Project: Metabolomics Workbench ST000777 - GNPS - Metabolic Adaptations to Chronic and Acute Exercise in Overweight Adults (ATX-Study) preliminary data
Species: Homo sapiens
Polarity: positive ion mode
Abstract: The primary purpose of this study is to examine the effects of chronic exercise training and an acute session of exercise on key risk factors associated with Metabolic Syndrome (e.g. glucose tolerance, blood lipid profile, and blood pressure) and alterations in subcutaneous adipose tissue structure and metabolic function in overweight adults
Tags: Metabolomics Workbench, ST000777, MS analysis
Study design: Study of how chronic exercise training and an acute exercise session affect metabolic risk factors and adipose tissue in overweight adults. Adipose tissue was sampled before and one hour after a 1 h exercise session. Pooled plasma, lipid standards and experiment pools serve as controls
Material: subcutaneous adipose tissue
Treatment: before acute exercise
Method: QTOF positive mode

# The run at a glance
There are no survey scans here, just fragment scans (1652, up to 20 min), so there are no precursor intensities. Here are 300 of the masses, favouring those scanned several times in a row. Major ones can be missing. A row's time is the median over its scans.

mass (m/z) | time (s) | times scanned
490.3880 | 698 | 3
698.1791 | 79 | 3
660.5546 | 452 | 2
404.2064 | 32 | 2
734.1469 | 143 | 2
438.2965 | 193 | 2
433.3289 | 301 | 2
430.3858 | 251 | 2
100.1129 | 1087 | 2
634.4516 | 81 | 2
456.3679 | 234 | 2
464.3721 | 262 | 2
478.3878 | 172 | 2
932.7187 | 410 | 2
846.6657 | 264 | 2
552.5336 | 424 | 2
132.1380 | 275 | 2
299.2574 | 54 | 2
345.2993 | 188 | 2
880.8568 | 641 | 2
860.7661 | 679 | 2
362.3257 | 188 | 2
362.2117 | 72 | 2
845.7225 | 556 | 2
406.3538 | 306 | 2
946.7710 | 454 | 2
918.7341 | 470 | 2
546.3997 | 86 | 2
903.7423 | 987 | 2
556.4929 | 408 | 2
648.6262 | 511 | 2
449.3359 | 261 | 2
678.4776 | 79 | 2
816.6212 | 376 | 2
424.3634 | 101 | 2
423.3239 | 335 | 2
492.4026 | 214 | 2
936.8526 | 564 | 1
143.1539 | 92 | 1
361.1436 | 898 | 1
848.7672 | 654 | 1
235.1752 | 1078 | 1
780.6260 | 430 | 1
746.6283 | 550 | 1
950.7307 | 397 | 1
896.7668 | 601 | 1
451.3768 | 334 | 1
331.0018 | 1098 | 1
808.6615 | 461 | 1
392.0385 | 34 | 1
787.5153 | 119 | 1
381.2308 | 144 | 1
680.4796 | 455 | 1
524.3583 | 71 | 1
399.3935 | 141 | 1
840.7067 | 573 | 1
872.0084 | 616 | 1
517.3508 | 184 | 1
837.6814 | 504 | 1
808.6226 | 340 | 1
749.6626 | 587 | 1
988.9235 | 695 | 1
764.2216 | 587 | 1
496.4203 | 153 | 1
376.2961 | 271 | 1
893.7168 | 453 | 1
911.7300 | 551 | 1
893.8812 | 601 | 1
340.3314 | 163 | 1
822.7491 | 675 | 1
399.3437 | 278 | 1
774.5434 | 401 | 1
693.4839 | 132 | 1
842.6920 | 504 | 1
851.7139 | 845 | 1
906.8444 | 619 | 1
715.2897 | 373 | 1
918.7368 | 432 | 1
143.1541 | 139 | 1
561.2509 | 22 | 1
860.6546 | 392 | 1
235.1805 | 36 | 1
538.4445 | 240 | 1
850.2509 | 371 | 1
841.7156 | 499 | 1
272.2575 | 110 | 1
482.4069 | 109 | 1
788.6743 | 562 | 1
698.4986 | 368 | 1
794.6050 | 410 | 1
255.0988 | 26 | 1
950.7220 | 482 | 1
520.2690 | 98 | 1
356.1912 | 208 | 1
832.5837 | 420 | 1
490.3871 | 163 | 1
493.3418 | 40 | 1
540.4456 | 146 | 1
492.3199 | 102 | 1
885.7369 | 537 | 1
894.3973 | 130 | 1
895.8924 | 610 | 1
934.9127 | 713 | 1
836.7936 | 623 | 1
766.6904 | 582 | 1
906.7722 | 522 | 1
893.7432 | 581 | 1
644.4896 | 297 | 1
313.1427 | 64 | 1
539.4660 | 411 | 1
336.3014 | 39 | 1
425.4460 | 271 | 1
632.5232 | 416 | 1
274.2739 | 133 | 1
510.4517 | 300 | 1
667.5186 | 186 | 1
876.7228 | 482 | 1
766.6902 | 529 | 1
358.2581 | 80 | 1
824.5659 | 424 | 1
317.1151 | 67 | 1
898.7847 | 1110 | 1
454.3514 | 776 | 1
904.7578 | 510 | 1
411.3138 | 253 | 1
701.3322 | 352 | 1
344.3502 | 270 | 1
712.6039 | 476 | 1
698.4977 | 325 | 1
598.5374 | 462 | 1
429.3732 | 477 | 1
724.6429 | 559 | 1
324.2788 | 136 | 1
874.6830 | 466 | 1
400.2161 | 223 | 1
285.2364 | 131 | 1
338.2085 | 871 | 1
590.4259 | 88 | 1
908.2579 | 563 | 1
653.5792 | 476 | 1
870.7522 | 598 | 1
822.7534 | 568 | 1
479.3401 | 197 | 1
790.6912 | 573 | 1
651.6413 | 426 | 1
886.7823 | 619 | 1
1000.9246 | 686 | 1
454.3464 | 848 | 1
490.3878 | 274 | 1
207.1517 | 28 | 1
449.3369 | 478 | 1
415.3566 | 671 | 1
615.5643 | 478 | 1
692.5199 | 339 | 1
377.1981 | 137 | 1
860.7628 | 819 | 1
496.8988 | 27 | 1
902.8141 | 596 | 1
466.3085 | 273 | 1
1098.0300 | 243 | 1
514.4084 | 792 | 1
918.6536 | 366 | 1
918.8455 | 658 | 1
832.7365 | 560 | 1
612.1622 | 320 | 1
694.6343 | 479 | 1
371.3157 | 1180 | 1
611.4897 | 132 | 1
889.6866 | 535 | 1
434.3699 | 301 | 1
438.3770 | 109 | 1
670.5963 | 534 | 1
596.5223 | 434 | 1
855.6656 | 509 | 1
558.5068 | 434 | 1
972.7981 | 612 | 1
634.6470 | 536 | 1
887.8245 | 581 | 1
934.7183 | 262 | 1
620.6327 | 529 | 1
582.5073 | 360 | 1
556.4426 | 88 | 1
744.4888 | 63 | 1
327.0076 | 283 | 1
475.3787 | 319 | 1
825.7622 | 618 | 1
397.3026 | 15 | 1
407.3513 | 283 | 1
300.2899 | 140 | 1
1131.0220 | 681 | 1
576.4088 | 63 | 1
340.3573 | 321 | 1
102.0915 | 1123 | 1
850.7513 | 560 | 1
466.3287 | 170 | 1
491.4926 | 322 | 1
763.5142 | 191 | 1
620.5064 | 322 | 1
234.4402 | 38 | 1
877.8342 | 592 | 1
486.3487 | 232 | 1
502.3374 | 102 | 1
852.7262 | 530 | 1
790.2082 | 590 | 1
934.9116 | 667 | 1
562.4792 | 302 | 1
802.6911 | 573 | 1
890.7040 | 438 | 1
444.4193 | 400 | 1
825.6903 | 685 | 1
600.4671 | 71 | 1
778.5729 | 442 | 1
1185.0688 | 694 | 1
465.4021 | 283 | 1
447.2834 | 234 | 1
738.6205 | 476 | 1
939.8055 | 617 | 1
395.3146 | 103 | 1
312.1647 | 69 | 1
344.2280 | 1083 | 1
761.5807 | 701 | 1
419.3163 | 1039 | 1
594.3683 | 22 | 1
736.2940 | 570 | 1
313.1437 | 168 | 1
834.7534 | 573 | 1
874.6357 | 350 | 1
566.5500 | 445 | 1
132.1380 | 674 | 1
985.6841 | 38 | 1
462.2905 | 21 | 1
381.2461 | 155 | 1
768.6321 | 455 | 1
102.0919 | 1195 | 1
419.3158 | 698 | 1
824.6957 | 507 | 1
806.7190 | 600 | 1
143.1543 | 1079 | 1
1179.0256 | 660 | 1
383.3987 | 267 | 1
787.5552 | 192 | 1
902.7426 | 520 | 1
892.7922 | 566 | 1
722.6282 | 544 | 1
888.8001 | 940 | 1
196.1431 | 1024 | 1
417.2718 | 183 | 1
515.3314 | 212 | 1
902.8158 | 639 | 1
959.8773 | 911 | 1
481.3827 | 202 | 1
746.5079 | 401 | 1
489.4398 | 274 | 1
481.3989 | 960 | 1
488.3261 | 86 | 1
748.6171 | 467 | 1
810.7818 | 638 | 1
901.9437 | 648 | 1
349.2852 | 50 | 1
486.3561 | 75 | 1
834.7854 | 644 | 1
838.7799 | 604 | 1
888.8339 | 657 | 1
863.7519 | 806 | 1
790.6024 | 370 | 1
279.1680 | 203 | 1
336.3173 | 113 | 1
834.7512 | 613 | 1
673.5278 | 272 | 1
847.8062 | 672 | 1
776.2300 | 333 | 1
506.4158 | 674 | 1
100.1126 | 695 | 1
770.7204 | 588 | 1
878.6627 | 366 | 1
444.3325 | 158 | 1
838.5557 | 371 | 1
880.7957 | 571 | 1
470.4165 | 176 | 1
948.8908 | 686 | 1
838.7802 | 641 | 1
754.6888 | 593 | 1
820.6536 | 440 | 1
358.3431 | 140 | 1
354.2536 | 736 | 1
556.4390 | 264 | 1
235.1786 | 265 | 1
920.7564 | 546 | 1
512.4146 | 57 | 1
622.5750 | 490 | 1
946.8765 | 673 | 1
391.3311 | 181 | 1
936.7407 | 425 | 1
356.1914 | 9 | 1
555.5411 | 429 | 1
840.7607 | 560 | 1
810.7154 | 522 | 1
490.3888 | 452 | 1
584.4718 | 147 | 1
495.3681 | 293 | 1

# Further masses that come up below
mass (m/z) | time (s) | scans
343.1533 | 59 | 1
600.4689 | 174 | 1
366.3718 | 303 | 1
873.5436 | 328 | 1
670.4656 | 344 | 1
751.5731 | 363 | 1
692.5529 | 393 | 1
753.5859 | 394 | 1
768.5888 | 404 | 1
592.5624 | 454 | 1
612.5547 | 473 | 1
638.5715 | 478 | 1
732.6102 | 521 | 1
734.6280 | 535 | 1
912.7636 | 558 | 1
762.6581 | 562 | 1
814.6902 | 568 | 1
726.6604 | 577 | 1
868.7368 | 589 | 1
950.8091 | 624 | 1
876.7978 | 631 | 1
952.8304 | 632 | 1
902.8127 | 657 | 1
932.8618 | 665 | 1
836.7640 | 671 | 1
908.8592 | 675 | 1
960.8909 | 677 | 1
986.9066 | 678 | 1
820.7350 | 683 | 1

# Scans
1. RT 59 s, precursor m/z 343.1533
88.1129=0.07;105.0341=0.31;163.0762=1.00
Tentatively Di(propylene glycol) dibenzoate, CC(COCC(C)OC(=O)c1ccccc1)OC(=O)c1ccccc1 (C20H22O5, [M+H]+).
Possible structures for C20H22O5 [M+H]+ (probability): Di(propylene glycol) dibenzoate, CC(COCC(C)OC(=O)c1ccccc1)OC(=O)c1ccccc1, p=0.64 | 3-(3-benzoyloxypropoxy)propyl benzoate, O=C(OCCCOCCCOC(=O)c1ccccc1)c1ccccc1, p=0.17 | 2-(2-benzoyloxypropoxy)propyl benzoate, CC(COC(=O)c1ccccc1)OCC(C)OC(=O)c1ccccc1, p=0.12 | other, p=0.07
Annotated peaks: 163.0762 C10H11O2+ | 105.0341 C7H5O+

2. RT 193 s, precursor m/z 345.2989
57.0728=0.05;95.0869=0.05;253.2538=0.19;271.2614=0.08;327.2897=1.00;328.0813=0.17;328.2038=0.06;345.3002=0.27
A weak lead: MG 17:0, C20H40O4, [M+H]+. This scan alone may not settle the call.
Annotated peaks: 345.3002 precursor | 327.2897 C20H39O3+ | 271.2614 C17H35O2+ | 253.2538 C17H33O+

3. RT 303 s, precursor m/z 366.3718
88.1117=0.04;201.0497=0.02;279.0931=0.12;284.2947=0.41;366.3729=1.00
[M+H]+ of C24H47NO; a weak lead is N-cyclohexyloctadecanamide, CCCCCCCCCCCCCCCCCC(=O)NC1CCCCC1 or something close to it.
Annotated peaks: 366.3729 precursor | 284.2947 C18H38NO+ | 88.1117 C5H14N+

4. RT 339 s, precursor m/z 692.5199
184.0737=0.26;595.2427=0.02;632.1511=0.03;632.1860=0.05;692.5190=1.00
Lipid: PC 29:0 (C37H74NO8P, [M+H]+). Sum composition; the individual chains are not resolved.
Annotated peaks: 692.5190 precursor | 184.0737 C5H15NO4P+

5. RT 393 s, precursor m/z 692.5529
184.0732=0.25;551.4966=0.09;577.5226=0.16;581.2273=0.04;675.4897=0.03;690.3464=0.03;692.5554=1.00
Lipid: PC O-30:0 (C38H78NO7P, [M+H]+).
Annotated peaks: 692.5554 precursor | 184.0732 C5H15NO4P+

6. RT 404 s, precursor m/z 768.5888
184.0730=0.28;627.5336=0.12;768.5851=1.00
ether phosphatidylcholine; PC O-36:4; C44H82NO7P; [M+H]+.
Annotated peaks: 768.5851 precursor | 627.5336 C41H71O4+ | 184.0730 C5H15NO4P+

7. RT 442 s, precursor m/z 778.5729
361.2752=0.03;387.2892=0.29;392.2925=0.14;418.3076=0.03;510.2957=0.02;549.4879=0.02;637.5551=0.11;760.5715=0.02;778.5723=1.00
A weak lead: PE O-40:6, C45H80NO7P, [M+H]+.
Annotated peaks: 778.5723 precursor | 637.5551 C43H73O3+ | 549.4879 C35H65O4+ | 510.2957 C27H45NO6P+ | 387.2892 C25H39O3+ | 361.2752 C23H37O3+

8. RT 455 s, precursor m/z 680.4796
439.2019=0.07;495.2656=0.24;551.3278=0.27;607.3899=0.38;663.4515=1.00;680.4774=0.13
[M+NH4]+ of C42H63O4P; probably Tris(2,4-di-tert-butylphenyl)phosphate, CC(C)(C)c1ccc(OP(=O)(Oc2ccc(C(C)(C)C)cc2C(C)(C)C)Oc2ccc(C(C)(C)C)cc2C(C)(C)C)c(C(C)(C)C)c1 or a near isomer.
Possible structures for C42H63O4P [M+NH4]+ (probability): Tris(2,4-di-tert-butylphenyl)phosphate, CC(C)(C)c1ccc(OP(=O)(Oc2ccc(C(C)(C)C)cc2C(C)(C)C)Oc2ccc(C(C)(C)C)cc2C(C)(C)C)c(C(C)(C)C)c1, p=0.44 | tris(3,5-ditert-butylphenyl) phosphate, CC(C)(C)c1cc(OP(=O)(Oc2cc(C(C)(C)C)cc(C(C)(C)C)c2)Oc2cc(C(C)(C)C)cc(C(C)(C)C)c2)cc(C(C)(C)C)c1, p=0.04 | other, p=0.52
Annotated peaks: 680.4774 precursor | 663.4515 C42H64O4P+ | 607.3899 C38H56O4P+ | 551.3278 C34H48O4P+ | 495.2656 C30H40O4P+ | 439.2019 C26H32O4P+

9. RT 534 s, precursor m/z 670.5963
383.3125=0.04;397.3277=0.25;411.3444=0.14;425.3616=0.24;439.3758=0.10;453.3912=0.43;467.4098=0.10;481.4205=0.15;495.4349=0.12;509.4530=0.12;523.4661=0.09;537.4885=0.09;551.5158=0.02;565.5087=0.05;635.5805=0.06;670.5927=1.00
[M+NH4]+ of TG 37:0, C40H76O6 (rule-based lipid annotation).
Annotated peaks: 670.5927 precursor | 551.5158 C39H67O+ | 537.4885 C34H65O4+ | 509.4530 C32H61O4+ | 467.4098 C29H55O4+ | 453.3912 C28H53O4+ | 439.3758 C27H51O4+ | 425.3616 C26H49O4+ | 411.3444 C25H47O4+

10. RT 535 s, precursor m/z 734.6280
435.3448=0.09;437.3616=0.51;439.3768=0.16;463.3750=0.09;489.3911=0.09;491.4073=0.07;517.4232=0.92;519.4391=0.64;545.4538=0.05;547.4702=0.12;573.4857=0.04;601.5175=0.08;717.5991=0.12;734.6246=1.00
Level 3: TG 42:3 | C45H80O6 | [M+NH4]+.
Annotated peaks: 734.6246 precursor | 717.5991 C45H81O6+ | 601.5175 C39H69O4+ | 573.4857 C37H65O4+ | 547.4702 C35H63O4+ | 545.4538 C35H61O4+ | 519.4391 C33H59O4+ | 517.4232 C33H57O4+ | 491.4073 C31H55O4+ | 489.3911 C31H53O4+ | 439.3768 C27H51O4+ | 437.3616 C27H49O4+ | 435.3448 C27H47O4+

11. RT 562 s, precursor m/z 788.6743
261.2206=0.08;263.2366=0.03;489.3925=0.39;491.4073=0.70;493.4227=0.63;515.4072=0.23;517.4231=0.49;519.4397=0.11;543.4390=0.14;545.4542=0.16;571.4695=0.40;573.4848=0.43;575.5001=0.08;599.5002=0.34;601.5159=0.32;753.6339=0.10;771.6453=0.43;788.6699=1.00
Lipid: TG 46:4 (C49H86O6, [M+NH4]+). Sum composition; the individual chains are not resolved.
Annotated peaks: 788.6699 precursor | 771.6453 C49H87O6+ | 601.5159 C39H69O4+ | 599.5002 C39H67O4+ | 575.5001 C37H67O4+ | 573.4848 C37H65O4+ | 571.4695 C37H63O4+ | 545.4542 C35H61O4+ | 543.4390 C35H59O4+ | 519.4397 C33H59O4+ | 517.4231 C33H57O4+ | 515.4072 C33H55O4+ | 493.4227 C31H57O4+ | 491.4073 C31H55O4+ | 489.3925 C31H53O4+ | 263.2366 C18H31O+ | 261.2206 C18H29O+

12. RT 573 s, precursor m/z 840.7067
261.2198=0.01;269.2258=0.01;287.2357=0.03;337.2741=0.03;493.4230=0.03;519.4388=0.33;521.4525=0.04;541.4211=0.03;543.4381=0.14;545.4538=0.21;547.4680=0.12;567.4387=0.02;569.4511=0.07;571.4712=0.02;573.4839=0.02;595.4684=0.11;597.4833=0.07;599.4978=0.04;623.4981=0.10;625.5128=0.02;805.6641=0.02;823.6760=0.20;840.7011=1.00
triacylglycerol; TG 50:6; C53H90O6; [M+NH4]+.
Annotated peaks: 840.7011 precursor | 823.6760 C53H91O6+ | 595.4684 C39H63O4+ | 573.4839 C37H65O4+ | 571.4712 C37H63O4+ | 567.4387 C37H59O4+ | 545.4538 C35H61O4+ | 543.4381 C35H59O4+ | 519.4388 C33H59O4+ | 493.4230 C31H57O4+ | 337.2741 C21H37O3+ | 287.2357 C20H31O+ | 269.2258 C20H29+ | 261.2198 C18H29O+

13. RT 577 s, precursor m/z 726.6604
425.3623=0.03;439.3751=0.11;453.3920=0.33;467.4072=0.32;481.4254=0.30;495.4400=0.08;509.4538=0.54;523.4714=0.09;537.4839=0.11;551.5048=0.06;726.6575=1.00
Lipid: TG 41:0 (C44H84O6, [M+NH4]+).
Annotated peaks: 726.6575 precursor | 551.5048 C35H67O4+ | 523.4714 C33H63O4+ | 509.4538 C32H61O4+ | 495.4400 C31H59O4+ | 481.4254 C30H57O4+ | 467.4072 C29H55O4+ | 453.3920 C28H53O4+ | 425.3623 C26H49O4+

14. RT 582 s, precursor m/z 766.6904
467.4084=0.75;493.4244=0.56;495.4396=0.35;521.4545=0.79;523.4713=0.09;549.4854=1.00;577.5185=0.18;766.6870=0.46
Level 3: TG 44:1 | C47H88O6 | [M+NH4]+.
Annotated peaks: 766.6870 precursor | 577.5185 C37H69O4+ | 549.4854 C35H65O4+ | 523.4713 C33H63O4+ | 521.4545 C33H61O4+ | 495.4396 C31H59O4+ | 493.4244 C31H57O4+ | 467.4084 C29H55O4+

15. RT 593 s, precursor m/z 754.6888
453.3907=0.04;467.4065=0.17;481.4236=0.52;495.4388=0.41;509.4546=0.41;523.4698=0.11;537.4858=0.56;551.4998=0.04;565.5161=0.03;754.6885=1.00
Lipid: TG 43:0 (C46H88O6, [M+NH4]+).
Annotated peaks: 754.6885 precursor | 565.5161 C36H69O4+ | 551.4998 C35H67O4+ | 537.4858 C34H65O4+ | 523.4698 C33H63O4+ | 509.4546 C32H61O4+ | 495.4388 C31H59O4+ | 481.4236 C30H57O4+ | 467.4065 C29H55O4+ | 453.3907 C28H53O4+

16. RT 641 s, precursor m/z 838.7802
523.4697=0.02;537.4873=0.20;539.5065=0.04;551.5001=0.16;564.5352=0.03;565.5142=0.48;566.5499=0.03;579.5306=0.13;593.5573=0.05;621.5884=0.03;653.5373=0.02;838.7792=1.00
[M+NH4]+ of TG 49:0, C52H100O6 (rule-based lipid annotation).
Annotated peaks: 838.7792 precursor | 566.5499 C36H72NO3+ | 564.5352 C36H70NO3+ | 551.5001 C35H67O4+ | 539.5065 C34H67O4+ | 537.4873 C34H65O4+ | 523.4697 C33H63O4+

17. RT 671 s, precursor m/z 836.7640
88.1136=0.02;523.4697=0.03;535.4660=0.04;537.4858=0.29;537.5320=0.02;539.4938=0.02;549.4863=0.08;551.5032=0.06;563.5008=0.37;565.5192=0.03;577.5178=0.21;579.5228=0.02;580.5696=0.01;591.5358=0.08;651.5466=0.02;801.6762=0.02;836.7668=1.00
Level 3: TG 49:1 | C52H98O6 | [M+NH4]+.
Annotated peaks: 836.7668 precursor | 591.5358 C38H71O4+ | 580.5696 C37H74NO3+ | 577.5178 C37H69O4+ | 565.5192 C36H69O4+ | 563.5008 C36H67O4+ | 551.5032 C35H67O4+ | 549.4863 C35H65O4+ | 537.4858 C34H65O4+ | 523.4697 C33H63O4+

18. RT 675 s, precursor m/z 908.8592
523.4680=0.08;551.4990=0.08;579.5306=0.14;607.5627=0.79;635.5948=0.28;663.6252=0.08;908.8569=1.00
triacylglycerol; TG 54:0; C57H110O6; [M+NH4]+. Sum composition; the individual chains are not resolved.
Annotated peaks: 908.8569 precursor | 663.6252 C43H83O4+ | 635.5948 C41H79O4+ | 607.5627 C39H75O4+

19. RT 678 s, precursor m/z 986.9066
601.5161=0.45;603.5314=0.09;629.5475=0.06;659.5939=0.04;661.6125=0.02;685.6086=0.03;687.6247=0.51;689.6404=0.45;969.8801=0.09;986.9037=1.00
triacylglycerol; TG 60:3; C63H116O6; [M+NH4]+.
Annotated peaks: 986.9037 precursor | 969.8801 C63H117O6+ | 689.6404 C45H85O4+ | 687.6247 C45H83O4+ | 685.6086 C45H81O4+ | 661.6125 C43H81O4+ | 659.5939 C43H79O4+ | 629.5475 C41H73O4+ | 603.5314 C39H71O4+ | 601.5161 C39H69O4+

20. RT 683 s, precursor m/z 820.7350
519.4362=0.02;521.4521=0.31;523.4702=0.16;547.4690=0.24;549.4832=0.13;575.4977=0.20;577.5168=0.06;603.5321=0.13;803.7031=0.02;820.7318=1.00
Level 3: TG 48:2 | C51H94O6 | [M+NH4]+.
Annotated peaks: 820.7318 precursor | 603.5321 C39H71O4+ | 577.5168 C37H69O4+ | 547.4690 C35H63O4+ | 523.4702 C33H63O4+

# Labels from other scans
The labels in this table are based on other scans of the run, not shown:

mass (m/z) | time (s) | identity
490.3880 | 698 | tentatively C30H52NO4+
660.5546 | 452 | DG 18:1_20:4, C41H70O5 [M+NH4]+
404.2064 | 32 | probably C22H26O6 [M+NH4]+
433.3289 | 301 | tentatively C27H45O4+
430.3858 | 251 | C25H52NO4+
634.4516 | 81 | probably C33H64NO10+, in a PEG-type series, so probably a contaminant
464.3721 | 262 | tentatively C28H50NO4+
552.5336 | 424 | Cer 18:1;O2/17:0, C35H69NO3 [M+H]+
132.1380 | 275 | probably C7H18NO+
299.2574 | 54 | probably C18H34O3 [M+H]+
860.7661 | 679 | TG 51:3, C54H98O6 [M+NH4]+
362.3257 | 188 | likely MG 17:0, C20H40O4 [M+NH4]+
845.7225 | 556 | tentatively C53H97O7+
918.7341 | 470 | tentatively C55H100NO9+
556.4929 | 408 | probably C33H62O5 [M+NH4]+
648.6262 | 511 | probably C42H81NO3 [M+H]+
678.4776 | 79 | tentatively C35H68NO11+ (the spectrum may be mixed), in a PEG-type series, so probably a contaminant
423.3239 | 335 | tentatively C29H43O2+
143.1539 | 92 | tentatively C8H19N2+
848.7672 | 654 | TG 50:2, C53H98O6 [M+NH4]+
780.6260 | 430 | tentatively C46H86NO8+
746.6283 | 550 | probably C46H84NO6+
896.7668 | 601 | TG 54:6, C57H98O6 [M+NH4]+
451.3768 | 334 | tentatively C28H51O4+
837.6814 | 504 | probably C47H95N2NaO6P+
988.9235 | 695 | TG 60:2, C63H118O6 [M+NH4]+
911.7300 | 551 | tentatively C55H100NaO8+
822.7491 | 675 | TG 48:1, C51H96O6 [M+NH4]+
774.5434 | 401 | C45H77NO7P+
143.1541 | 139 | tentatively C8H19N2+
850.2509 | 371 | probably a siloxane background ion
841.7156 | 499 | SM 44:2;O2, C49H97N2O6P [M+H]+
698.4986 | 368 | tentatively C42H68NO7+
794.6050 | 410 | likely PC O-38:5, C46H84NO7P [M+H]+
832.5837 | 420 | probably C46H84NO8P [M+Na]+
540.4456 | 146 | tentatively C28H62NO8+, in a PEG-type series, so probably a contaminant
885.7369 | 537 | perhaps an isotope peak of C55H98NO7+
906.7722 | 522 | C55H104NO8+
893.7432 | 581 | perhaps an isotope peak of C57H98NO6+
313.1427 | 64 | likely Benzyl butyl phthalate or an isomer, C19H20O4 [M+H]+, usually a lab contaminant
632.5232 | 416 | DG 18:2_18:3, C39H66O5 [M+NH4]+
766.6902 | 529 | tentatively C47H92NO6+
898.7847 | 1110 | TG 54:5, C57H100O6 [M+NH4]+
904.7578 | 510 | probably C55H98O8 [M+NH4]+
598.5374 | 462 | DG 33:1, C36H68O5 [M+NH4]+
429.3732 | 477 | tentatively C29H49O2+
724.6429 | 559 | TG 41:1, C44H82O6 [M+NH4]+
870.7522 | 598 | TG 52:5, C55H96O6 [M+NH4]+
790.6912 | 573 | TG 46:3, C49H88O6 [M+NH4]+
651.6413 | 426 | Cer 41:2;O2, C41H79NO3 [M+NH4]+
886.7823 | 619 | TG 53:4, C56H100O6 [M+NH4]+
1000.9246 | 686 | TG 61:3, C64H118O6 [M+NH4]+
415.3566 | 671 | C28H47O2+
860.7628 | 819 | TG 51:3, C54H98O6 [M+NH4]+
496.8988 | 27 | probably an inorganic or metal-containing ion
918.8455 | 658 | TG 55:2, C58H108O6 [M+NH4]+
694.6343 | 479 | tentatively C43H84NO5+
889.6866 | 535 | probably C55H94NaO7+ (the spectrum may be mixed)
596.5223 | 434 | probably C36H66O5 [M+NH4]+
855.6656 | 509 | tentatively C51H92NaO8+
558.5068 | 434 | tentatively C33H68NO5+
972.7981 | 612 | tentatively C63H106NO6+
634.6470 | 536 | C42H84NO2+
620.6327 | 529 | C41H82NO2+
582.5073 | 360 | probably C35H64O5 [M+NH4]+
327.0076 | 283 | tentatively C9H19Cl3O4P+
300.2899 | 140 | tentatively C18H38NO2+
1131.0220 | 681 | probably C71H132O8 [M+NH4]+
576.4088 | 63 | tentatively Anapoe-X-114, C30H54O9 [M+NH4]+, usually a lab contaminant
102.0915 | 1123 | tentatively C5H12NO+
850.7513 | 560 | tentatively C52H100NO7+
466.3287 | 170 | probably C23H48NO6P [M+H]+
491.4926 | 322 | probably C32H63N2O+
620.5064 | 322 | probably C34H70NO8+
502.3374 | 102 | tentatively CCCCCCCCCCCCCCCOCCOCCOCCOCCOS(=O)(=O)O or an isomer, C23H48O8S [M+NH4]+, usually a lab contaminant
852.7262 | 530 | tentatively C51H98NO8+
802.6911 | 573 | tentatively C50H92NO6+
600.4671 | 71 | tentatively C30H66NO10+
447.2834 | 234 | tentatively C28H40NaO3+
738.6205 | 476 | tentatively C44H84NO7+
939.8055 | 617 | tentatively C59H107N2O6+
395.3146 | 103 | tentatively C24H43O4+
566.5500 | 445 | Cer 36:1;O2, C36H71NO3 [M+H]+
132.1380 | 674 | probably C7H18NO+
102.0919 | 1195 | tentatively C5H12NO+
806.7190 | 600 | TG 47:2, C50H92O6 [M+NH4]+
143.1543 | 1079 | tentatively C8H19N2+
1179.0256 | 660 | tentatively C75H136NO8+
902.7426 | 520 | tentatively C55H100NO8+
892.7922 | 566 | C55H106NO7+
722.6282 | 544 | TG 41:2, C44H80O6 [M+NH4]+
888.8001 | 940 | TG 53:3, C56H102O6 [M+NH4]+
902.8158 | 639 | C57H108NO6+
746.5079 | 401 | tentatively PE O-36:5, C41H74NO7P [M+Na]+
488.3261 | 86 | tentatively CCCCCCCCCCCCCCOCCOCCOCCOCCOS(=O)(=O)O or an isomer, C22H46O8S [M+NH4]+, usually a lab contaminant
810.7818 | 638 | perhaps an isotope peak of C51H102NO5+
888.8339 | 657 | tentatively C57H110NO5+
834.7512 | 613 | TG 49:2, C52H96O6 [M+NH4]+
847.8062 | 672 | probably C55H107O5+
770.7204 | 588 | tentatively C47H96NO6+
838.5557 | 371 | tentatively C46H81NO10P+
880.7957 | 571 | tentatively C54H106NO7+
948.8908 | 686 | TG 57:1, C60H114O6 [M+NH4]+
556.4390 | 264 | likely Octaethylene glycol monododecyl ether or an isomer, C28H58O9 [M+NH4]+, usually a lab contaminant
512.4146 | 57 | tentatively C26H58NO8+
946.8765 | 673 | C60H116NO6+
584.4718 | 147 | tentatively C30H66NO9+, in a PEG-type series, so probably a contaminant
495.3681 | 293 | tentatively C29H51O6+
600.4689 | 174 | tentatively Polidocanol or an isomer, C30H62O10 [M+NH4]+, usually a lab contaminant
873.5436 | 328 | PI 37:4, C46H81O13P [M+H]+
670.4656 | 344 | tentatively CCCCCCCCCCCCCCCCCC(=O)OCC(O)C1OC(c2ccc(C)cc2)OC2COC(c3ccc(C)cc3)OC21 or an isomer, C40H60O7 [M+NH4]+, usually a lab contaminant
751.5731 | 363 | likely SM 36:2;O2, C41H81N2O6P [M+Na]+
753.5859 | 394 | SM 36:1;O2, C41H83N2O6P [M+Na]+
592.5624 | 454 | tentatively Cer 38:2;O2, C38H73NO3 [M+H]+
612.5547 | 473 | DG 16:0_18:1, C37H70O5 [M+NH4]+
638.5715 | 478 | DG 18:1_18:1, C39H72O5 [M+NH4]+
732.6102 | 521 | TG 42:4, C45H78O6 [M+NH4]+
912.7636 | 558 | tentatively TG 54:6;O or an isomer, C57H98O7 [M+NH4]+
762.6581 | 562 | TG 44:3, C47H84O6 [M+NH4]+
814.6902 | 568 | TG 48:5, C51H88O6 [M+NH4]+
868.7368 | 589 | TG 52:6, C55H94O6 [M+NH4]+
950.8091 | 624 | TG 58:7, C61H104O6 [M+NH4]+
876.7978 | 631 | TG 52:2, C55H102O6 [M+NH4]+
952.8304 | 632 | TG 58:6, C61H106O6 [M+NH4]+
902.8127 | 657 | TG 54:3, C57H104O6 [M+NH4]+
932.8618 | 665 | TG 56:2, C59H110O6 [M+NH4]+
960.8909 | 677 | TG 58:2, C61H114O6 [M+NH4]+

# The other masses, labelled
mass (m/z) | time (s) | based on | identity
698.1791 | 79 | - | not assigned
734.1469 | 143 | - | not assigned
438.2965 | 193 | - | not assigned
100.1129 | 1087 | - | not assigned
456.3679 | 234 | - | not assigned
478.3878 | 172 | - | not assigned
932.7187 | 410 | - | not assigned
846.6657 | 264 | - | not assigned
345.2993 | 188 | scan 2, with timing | probably [M+H]+ of the molecule that gives 362.3257 (likely MG 17:0)
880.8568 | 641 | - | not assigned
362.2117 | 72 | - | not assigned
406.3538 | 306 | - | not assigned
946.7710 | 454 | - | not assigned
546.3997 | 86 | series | likely an ethoxylated polymer, in a series with steps of C2H4O
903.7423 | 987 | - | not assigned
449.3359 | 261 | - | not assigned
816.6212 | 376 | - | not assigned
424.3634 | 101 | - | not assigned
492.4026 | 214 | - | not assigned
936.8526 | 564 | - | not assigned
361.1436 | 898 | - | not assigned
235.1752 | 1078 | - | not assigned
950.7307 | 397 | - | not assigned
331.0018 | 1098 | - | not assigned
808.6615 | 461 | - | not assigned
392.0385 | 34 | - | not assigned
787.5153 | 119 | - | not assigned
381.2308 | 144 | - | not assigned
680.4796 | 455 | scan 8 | likely Tris(2,4-di-tert-butylphenyl)phosphate or an isomer, C42H63O4P [M+NH4]+, usually a lab contaminant
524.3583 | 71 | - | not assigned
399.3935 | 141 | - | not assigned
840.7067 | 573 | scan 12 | TG 50:6, C53H90O6 [M+NH4]+
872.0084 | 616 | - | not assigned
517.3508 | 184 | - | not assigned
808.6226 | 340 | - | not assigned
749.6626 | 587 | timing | probably [M+H]+ of the molecule that gives 766.6904 (TG 44:1)
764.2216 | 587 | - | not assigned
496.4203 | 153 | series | likely an ethoxylated polymer, in a series with steps of C2H4O
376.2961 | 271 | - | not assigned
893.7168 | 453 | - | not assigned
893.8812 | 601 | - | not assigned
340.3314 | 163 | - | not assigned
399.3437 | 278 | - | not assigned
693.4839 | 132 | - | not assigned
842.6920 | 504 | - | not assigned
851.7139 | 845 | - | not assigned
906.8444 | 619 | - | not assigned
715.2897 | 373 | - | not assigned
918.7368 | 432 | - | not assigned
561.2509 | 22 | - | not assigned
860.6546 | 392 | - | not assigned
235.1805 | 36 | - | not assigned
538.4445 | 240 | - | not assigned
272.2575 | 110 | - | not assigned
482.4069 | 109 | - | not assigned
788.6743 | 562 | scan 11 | TG 46:4, C49H86O6 [M+NH4]+
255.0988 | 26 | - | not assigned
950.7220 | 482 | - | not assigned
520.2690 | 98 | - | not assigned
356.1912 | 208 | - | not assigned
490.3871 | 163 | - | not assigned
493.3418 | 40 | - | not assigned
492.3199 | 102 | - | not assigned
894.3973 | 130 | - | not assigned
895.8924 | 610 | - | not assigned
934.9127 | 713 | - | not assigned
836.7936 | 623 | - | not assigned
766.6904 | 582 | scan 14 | TG 44:1, C47H88O6 [M+NH4]+
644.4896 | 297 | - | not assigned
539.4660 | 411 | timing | probably [M+H]+ of the molecule that gives 556.4929 (C33H62O5)
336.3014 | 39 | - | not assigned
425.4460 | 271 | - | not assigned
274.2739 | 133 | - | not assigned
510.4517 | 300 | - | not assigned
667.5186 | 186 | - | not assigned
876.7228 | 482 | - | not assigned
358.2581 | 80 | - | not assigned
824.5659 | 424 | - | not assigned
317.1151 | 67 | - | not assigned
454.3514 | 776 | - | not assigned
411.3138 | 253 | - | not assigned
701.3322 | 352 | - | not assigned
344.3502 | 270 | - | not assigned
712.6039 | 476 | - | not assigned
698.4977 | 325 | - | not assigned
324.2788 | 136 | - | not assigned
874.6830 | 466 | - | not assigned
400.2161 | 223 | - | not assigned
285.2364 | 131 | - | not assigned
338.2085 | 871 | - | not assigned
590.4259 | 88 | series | likely an ethoxylated polymer, in a series with steps of C2H4O
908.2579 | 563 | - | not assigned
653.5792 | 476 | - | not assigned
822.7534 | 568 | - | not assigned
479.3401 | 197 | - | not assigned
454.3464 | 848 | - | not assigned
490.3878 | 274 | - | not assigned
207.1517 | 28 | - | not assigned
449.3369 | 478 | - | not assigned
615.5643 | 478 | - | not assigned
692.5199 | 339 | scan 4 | PC 29:0, C37H74NO8P [M+H]+
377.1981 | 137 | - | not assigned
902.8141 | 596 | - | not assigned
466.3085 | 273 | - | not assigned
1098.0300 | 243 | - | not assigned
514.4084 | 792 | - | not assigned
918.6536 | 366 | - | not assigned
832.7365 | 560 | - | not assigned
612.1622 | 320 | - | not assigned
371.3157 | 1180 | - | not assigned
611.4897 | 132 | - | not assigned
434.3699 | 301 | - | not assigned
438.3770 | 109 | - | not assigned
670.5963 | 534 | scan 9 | TG 37:0, C40H76O6 [M+NH4]+
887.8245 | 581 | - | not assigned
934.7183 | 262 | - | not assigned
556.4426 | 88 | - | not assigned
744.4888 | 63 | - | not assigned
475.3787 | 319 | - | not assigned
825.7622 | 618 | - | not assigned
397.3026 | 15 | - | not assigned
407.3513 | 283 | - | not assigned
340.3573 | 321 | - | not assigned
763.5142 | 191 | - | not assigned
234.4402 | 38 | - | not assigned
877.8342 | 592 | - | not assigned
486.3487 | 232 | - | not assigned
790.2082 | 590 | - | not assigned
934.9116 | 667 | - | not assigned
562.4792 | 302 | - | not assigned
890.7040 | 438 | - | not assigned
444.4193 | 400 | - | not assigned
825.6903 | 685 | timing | probably [M+Na]+ of the molecule that gives 820.7350 (TG 48:2)
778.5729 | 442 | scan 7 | tentatively PE O-40:6, C45H80NO7P [M+H]+
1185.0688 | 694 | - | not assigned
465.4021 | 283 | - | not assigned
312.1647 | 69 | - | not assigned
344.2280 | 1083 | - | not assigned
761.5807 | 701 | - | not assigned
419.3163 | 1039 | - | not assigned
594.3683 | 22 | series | likely an ethoxylated polymer, in a series with steps of C2H4O
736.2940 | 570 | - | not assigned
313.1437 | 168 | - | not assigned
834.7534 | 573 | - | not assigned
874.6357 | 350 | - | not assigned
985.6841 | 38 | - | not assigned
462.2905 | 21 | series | likely an ethoxylated polymer, in a series with steps of C2H4O
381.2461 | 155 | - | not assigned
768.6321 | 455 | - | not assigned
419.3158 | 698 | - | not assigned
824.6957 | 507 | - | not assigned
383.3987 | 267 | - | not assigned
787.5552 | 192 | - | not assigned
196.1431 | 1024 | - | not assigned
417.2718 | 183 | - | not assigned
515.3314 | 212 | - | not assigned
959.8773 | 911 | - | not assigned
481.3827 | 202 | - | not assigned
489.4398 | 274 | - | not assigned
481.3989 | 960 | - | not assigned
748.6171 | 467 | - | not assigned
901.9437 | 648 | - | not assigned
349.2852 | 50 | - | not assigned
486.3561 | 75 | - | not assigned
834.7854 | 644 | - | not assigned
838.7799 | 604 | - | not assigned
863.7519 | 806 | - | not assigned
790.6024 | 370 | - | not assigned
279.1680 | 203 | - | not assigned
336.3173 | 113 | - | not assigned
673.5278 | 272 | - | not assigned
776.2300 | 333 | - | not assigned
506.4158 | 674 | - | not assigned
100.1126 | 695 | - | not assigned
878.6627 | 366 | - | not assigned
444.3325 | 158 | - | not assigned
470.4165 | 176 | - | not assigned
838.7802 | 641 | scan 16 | TG 49:0, C52H100O6 [M+NH4]+
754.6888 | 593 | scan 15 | TG 43:0, C46H88O6 [M+NH4]+
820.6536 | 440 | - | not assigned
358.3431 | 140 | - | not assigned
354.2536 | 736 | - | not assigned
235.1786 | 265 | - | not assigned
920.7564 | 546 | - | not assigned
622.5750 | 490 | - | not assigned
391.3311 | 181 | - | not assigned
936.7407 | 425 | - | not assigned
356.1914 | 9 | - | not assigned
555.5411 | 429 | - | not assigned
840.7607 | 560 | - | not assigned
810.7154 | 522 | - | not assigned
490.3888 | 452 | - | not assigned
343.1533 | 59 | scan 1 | tentatively Di(propylene glycol) dibenzoate, C20H22O5 [M+H]+, usually a lab contaminant
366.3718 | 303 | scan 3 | tentatively N-cyclohexyloctadecanamide or an isomer, C24H47NO [M+H]+, usually a lab contaminant
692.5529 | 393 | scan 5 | PC O-30:0, C38H78NO7P [M+H]+
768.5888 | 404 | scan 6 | PC O-36:4, C44H82NO7P [M+H]+
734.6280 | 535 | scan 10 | TG 42:3, C45H80O6 [M+NH4]+
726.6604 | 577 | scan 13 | TG 41:0, C44H84O6 [M+NH4]+
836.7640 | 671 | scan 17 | TG 49:1, C52H98O6 [M+NH4]+
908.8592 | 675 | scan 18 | TG 54:0, C57H110O6 [M+NH4]+
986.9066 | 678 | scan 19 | TG 60:3, C63H116O6 [M+NH4]+
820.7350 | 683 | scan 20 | TG 48:2, C51H94O6 [M+NH4]+

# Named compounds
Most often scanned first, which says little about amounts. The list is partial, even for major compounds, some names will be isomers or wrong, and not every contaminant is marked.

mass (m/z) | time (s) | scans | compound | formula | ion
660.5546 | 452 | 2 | DG 18:1_20:4 | C41H70O5 | [M+NH4]+
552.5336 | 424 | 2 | Cer 18:1;O2/17:0 | C35H69NO3 | [M+H]+
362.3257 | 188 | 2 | likely MG 17:0 | C20H40O4 | [M+NH4]+
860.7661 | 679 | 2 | TG 51:3 | C54H98O6 | [M+NH4]+
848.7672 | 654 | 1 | TG 50:2 | C53H98O6 | [M+NH4]+
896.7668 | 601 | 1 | TG 54:6 | C57H98O6 | [M+NH4]+
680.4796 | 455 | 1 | likely Tris(2,4-di-tert-butylphenyl)phosphate or an isomer, usually a lab contaminant | C42H63O4P | [M+NH4]+
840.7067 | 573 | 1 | TG 50:6 | C53H90O6 | [M+NH4]+
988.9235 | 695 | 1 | TG 60:2 | C63H118O6 | [M+NH4]+
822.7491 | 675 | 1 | TG 48:1 | C51H96O6 | [M+NH4]+
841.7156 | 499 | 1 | SM 44:2;O2 | C49H97N2O6P | [M+H]+
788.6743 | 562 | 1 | TG 46:4 | C49H86O6 | [M+NH4]+
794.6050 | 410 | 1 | likely PC O-38:5 | C46H84NO7P | [M+H]+
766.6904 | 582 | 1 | TG 44:1 | C47H88O6 | [M+NH4]+
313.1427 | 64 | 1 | likely Benzyl butyl phthalate or an isomer, usually a lab contaminant | C19H20O4 | [M+H]+
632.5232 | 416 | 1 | DG 18:2_18:3 | C39H66O5 | [M+NH4]+
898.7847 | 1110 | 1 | TG 54:5 | C57H100O6 | [M+NH4]+
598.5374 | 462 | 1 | DG 33:1 | C36H68O5 | [M+NH4]+
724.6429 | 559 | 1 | TG 41:1 | C44H82O6 | [M+NH4]+
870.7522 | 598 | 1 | TG 52:5 | C55H96O6 | [M+NH4]+
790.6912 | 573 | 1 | TG 46:3 | C49H88O6 | [M+NH4]+
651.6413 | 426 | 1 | Cer 41:2;O2 | C41H79NO3 | [M+NH4]+
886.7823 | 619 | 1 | TG 53:4 | C56H100O6 | [M+NH4]+
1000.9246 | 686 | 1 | TG 61:3 | C64H118O6 | [M+NH4]+
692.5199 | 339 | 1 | PC 29:0 | C37H74NO8P | [M+H]+
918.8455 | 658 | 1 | TG 55:2 | C58H108O6 | [M+NH4]+
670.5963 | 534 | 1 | TG 37:0 | C40H76O6 | [M+NH4]+
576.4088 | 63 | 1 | tentatively Anapoe-X-114, usually a lab contaminant | C30H54O9 | [M+NH4]+
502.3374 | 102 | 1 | tentatively CCCCCCCCCCCCCCCOCCOCCOCCOCCOS(=O)(=O)O or an isomer, usually a lab contaminant | C23H48O8S | [M+NH4]+
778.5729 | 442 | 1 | tentatively PE O-40:6 | C45H80NO7P | [M+H]+
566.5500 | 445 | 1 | Cer 36:1;O2 | C36H71NO3 | [M+H]+
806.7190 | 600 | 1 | TG 47:2 | C50H92O6 | [M+NH4]+
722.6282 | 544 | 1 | TG 41:2 | C44H80O6 | [M+NH4]+
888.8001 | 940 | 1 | TG 53:3 | C56H102O6 | [M+NH4]+
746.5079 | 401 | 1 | tentatively PE O-36:5 | C41H74NO7P | [M+Na]+
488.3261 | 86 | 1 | tentatively CCCCCCCCCCCCCCOCCOCCOCCOCCOS(=O)(=O)O or an isomer, usually a lab contaminant | C22H46O8S | [M+NH4]+
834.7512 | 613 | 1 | TG 49:2 | C52H96O6 | [M+NH4]+
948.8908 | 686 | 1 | TG 57:1 | C60H114O6 | [M+NH4]+
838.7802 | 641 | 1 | TG 49:0 | C52H100O6 | [M+NH4]+
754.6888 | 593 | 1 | TG 43:0 | C46H88O6 | [M+NH4]+
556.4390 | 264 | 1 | likely Octaethylene glycol monododecyl ether or an isomer, usually a lab contaminant | C28H58O9 | [M+NH4]+
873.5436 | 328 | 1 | PI 37:4 | C46H81O13P | [M+H]+
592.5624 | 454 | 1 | tentatively Cer 38:2;O2 | C38H73NO3 | [M+H]+
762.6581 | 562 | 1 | TG 44:3 | C47H84O6 | [M+NH4]+
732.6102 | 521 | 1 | TG 42:4 | C45H78O6 | [M+NH4]+
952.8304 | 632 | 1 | TG 58:6 | C61H106O6 | [M+NH4]+
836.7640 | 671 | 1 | TG 49:1 | C52H98O6 | [M+NH4]+
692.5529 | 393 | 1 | PC O-30:0 | C38H78NO7P | [M+H]+
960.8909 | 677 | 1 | TG 58:2 | C61H114O6 | [M+NH4]+
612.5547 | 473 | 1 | DG 16:0_18:1 | C37H70O5 | [M+NH4]+
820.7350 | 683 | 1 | TG 48:2 | C51H94O6 | [M+NH4]+
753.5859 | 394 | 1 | SM 36:1;O2 | C41H83N2O6P | [M+Na]+
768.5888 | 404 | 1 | PC O-36:4 | C44H82NO7P | [M+H]+
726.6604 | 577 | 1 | TG 41:0 | C44H84O6 | [M+NH4]+
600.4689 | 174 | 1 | tentatively Polidocanol or an isomer, usually a lab contaminant | C30H62O10 | [M+NH4]+
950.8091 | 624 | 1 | TG 58:7 | C61H104O6 | [M+NH4]+
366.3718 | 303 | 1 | tentatively N-cyclohexyloctadecanamide or an isomer, usually a lab contaminant | C24H47NO | [M+H]+
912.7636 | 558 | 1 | tentatively TG 54:6;O or an isomer | C57H98O7 | [M+NH4]+
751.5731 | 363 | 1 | likely SM 36:2;O2 | C41H81N2O6P | [M+Na]+
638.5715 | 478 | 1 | DG 18:1_18:1 | C39H72O5 | [M+NH4]+
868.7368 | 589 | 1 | TG 52:6 | C55H94O6 | [M+NH4]+
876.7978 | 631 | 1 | TG 52:2 | C55H102O6 | [M+NH4]+
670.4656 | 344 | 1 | tentatively CCCCCCCCCCCCCCCCCC(=O)OCC(O)C1OC(c2ccc(C)cc2)OC2COC(c3ccc(C)cc3)OC21 or an isomer, usually a lab contaminant | C40H60O7 | [M+NH4]+
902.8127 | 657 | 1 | TG 54:3 | C57H104O6 | [M+NH4]+
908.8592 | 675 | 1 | TG 54:0 | C57H110O6 | [M+NH4]+
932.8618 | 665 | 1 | TG 56:2 | C59H110O6 | [M+NH4]+
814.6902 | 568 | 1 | TG 48:5 | C51H88O6 | [M+NH4]+
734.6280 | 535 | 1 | TG 42:3 | C45H80O6 | [M+NH4]+
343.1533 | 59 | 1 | tentatively Di(propylene glycol) dibenzoate, usually a lab contaminant | C20H22O5 | [M+H]+
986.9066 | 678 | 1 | TG 60:3 | C63H116O6 | [M+NH4]+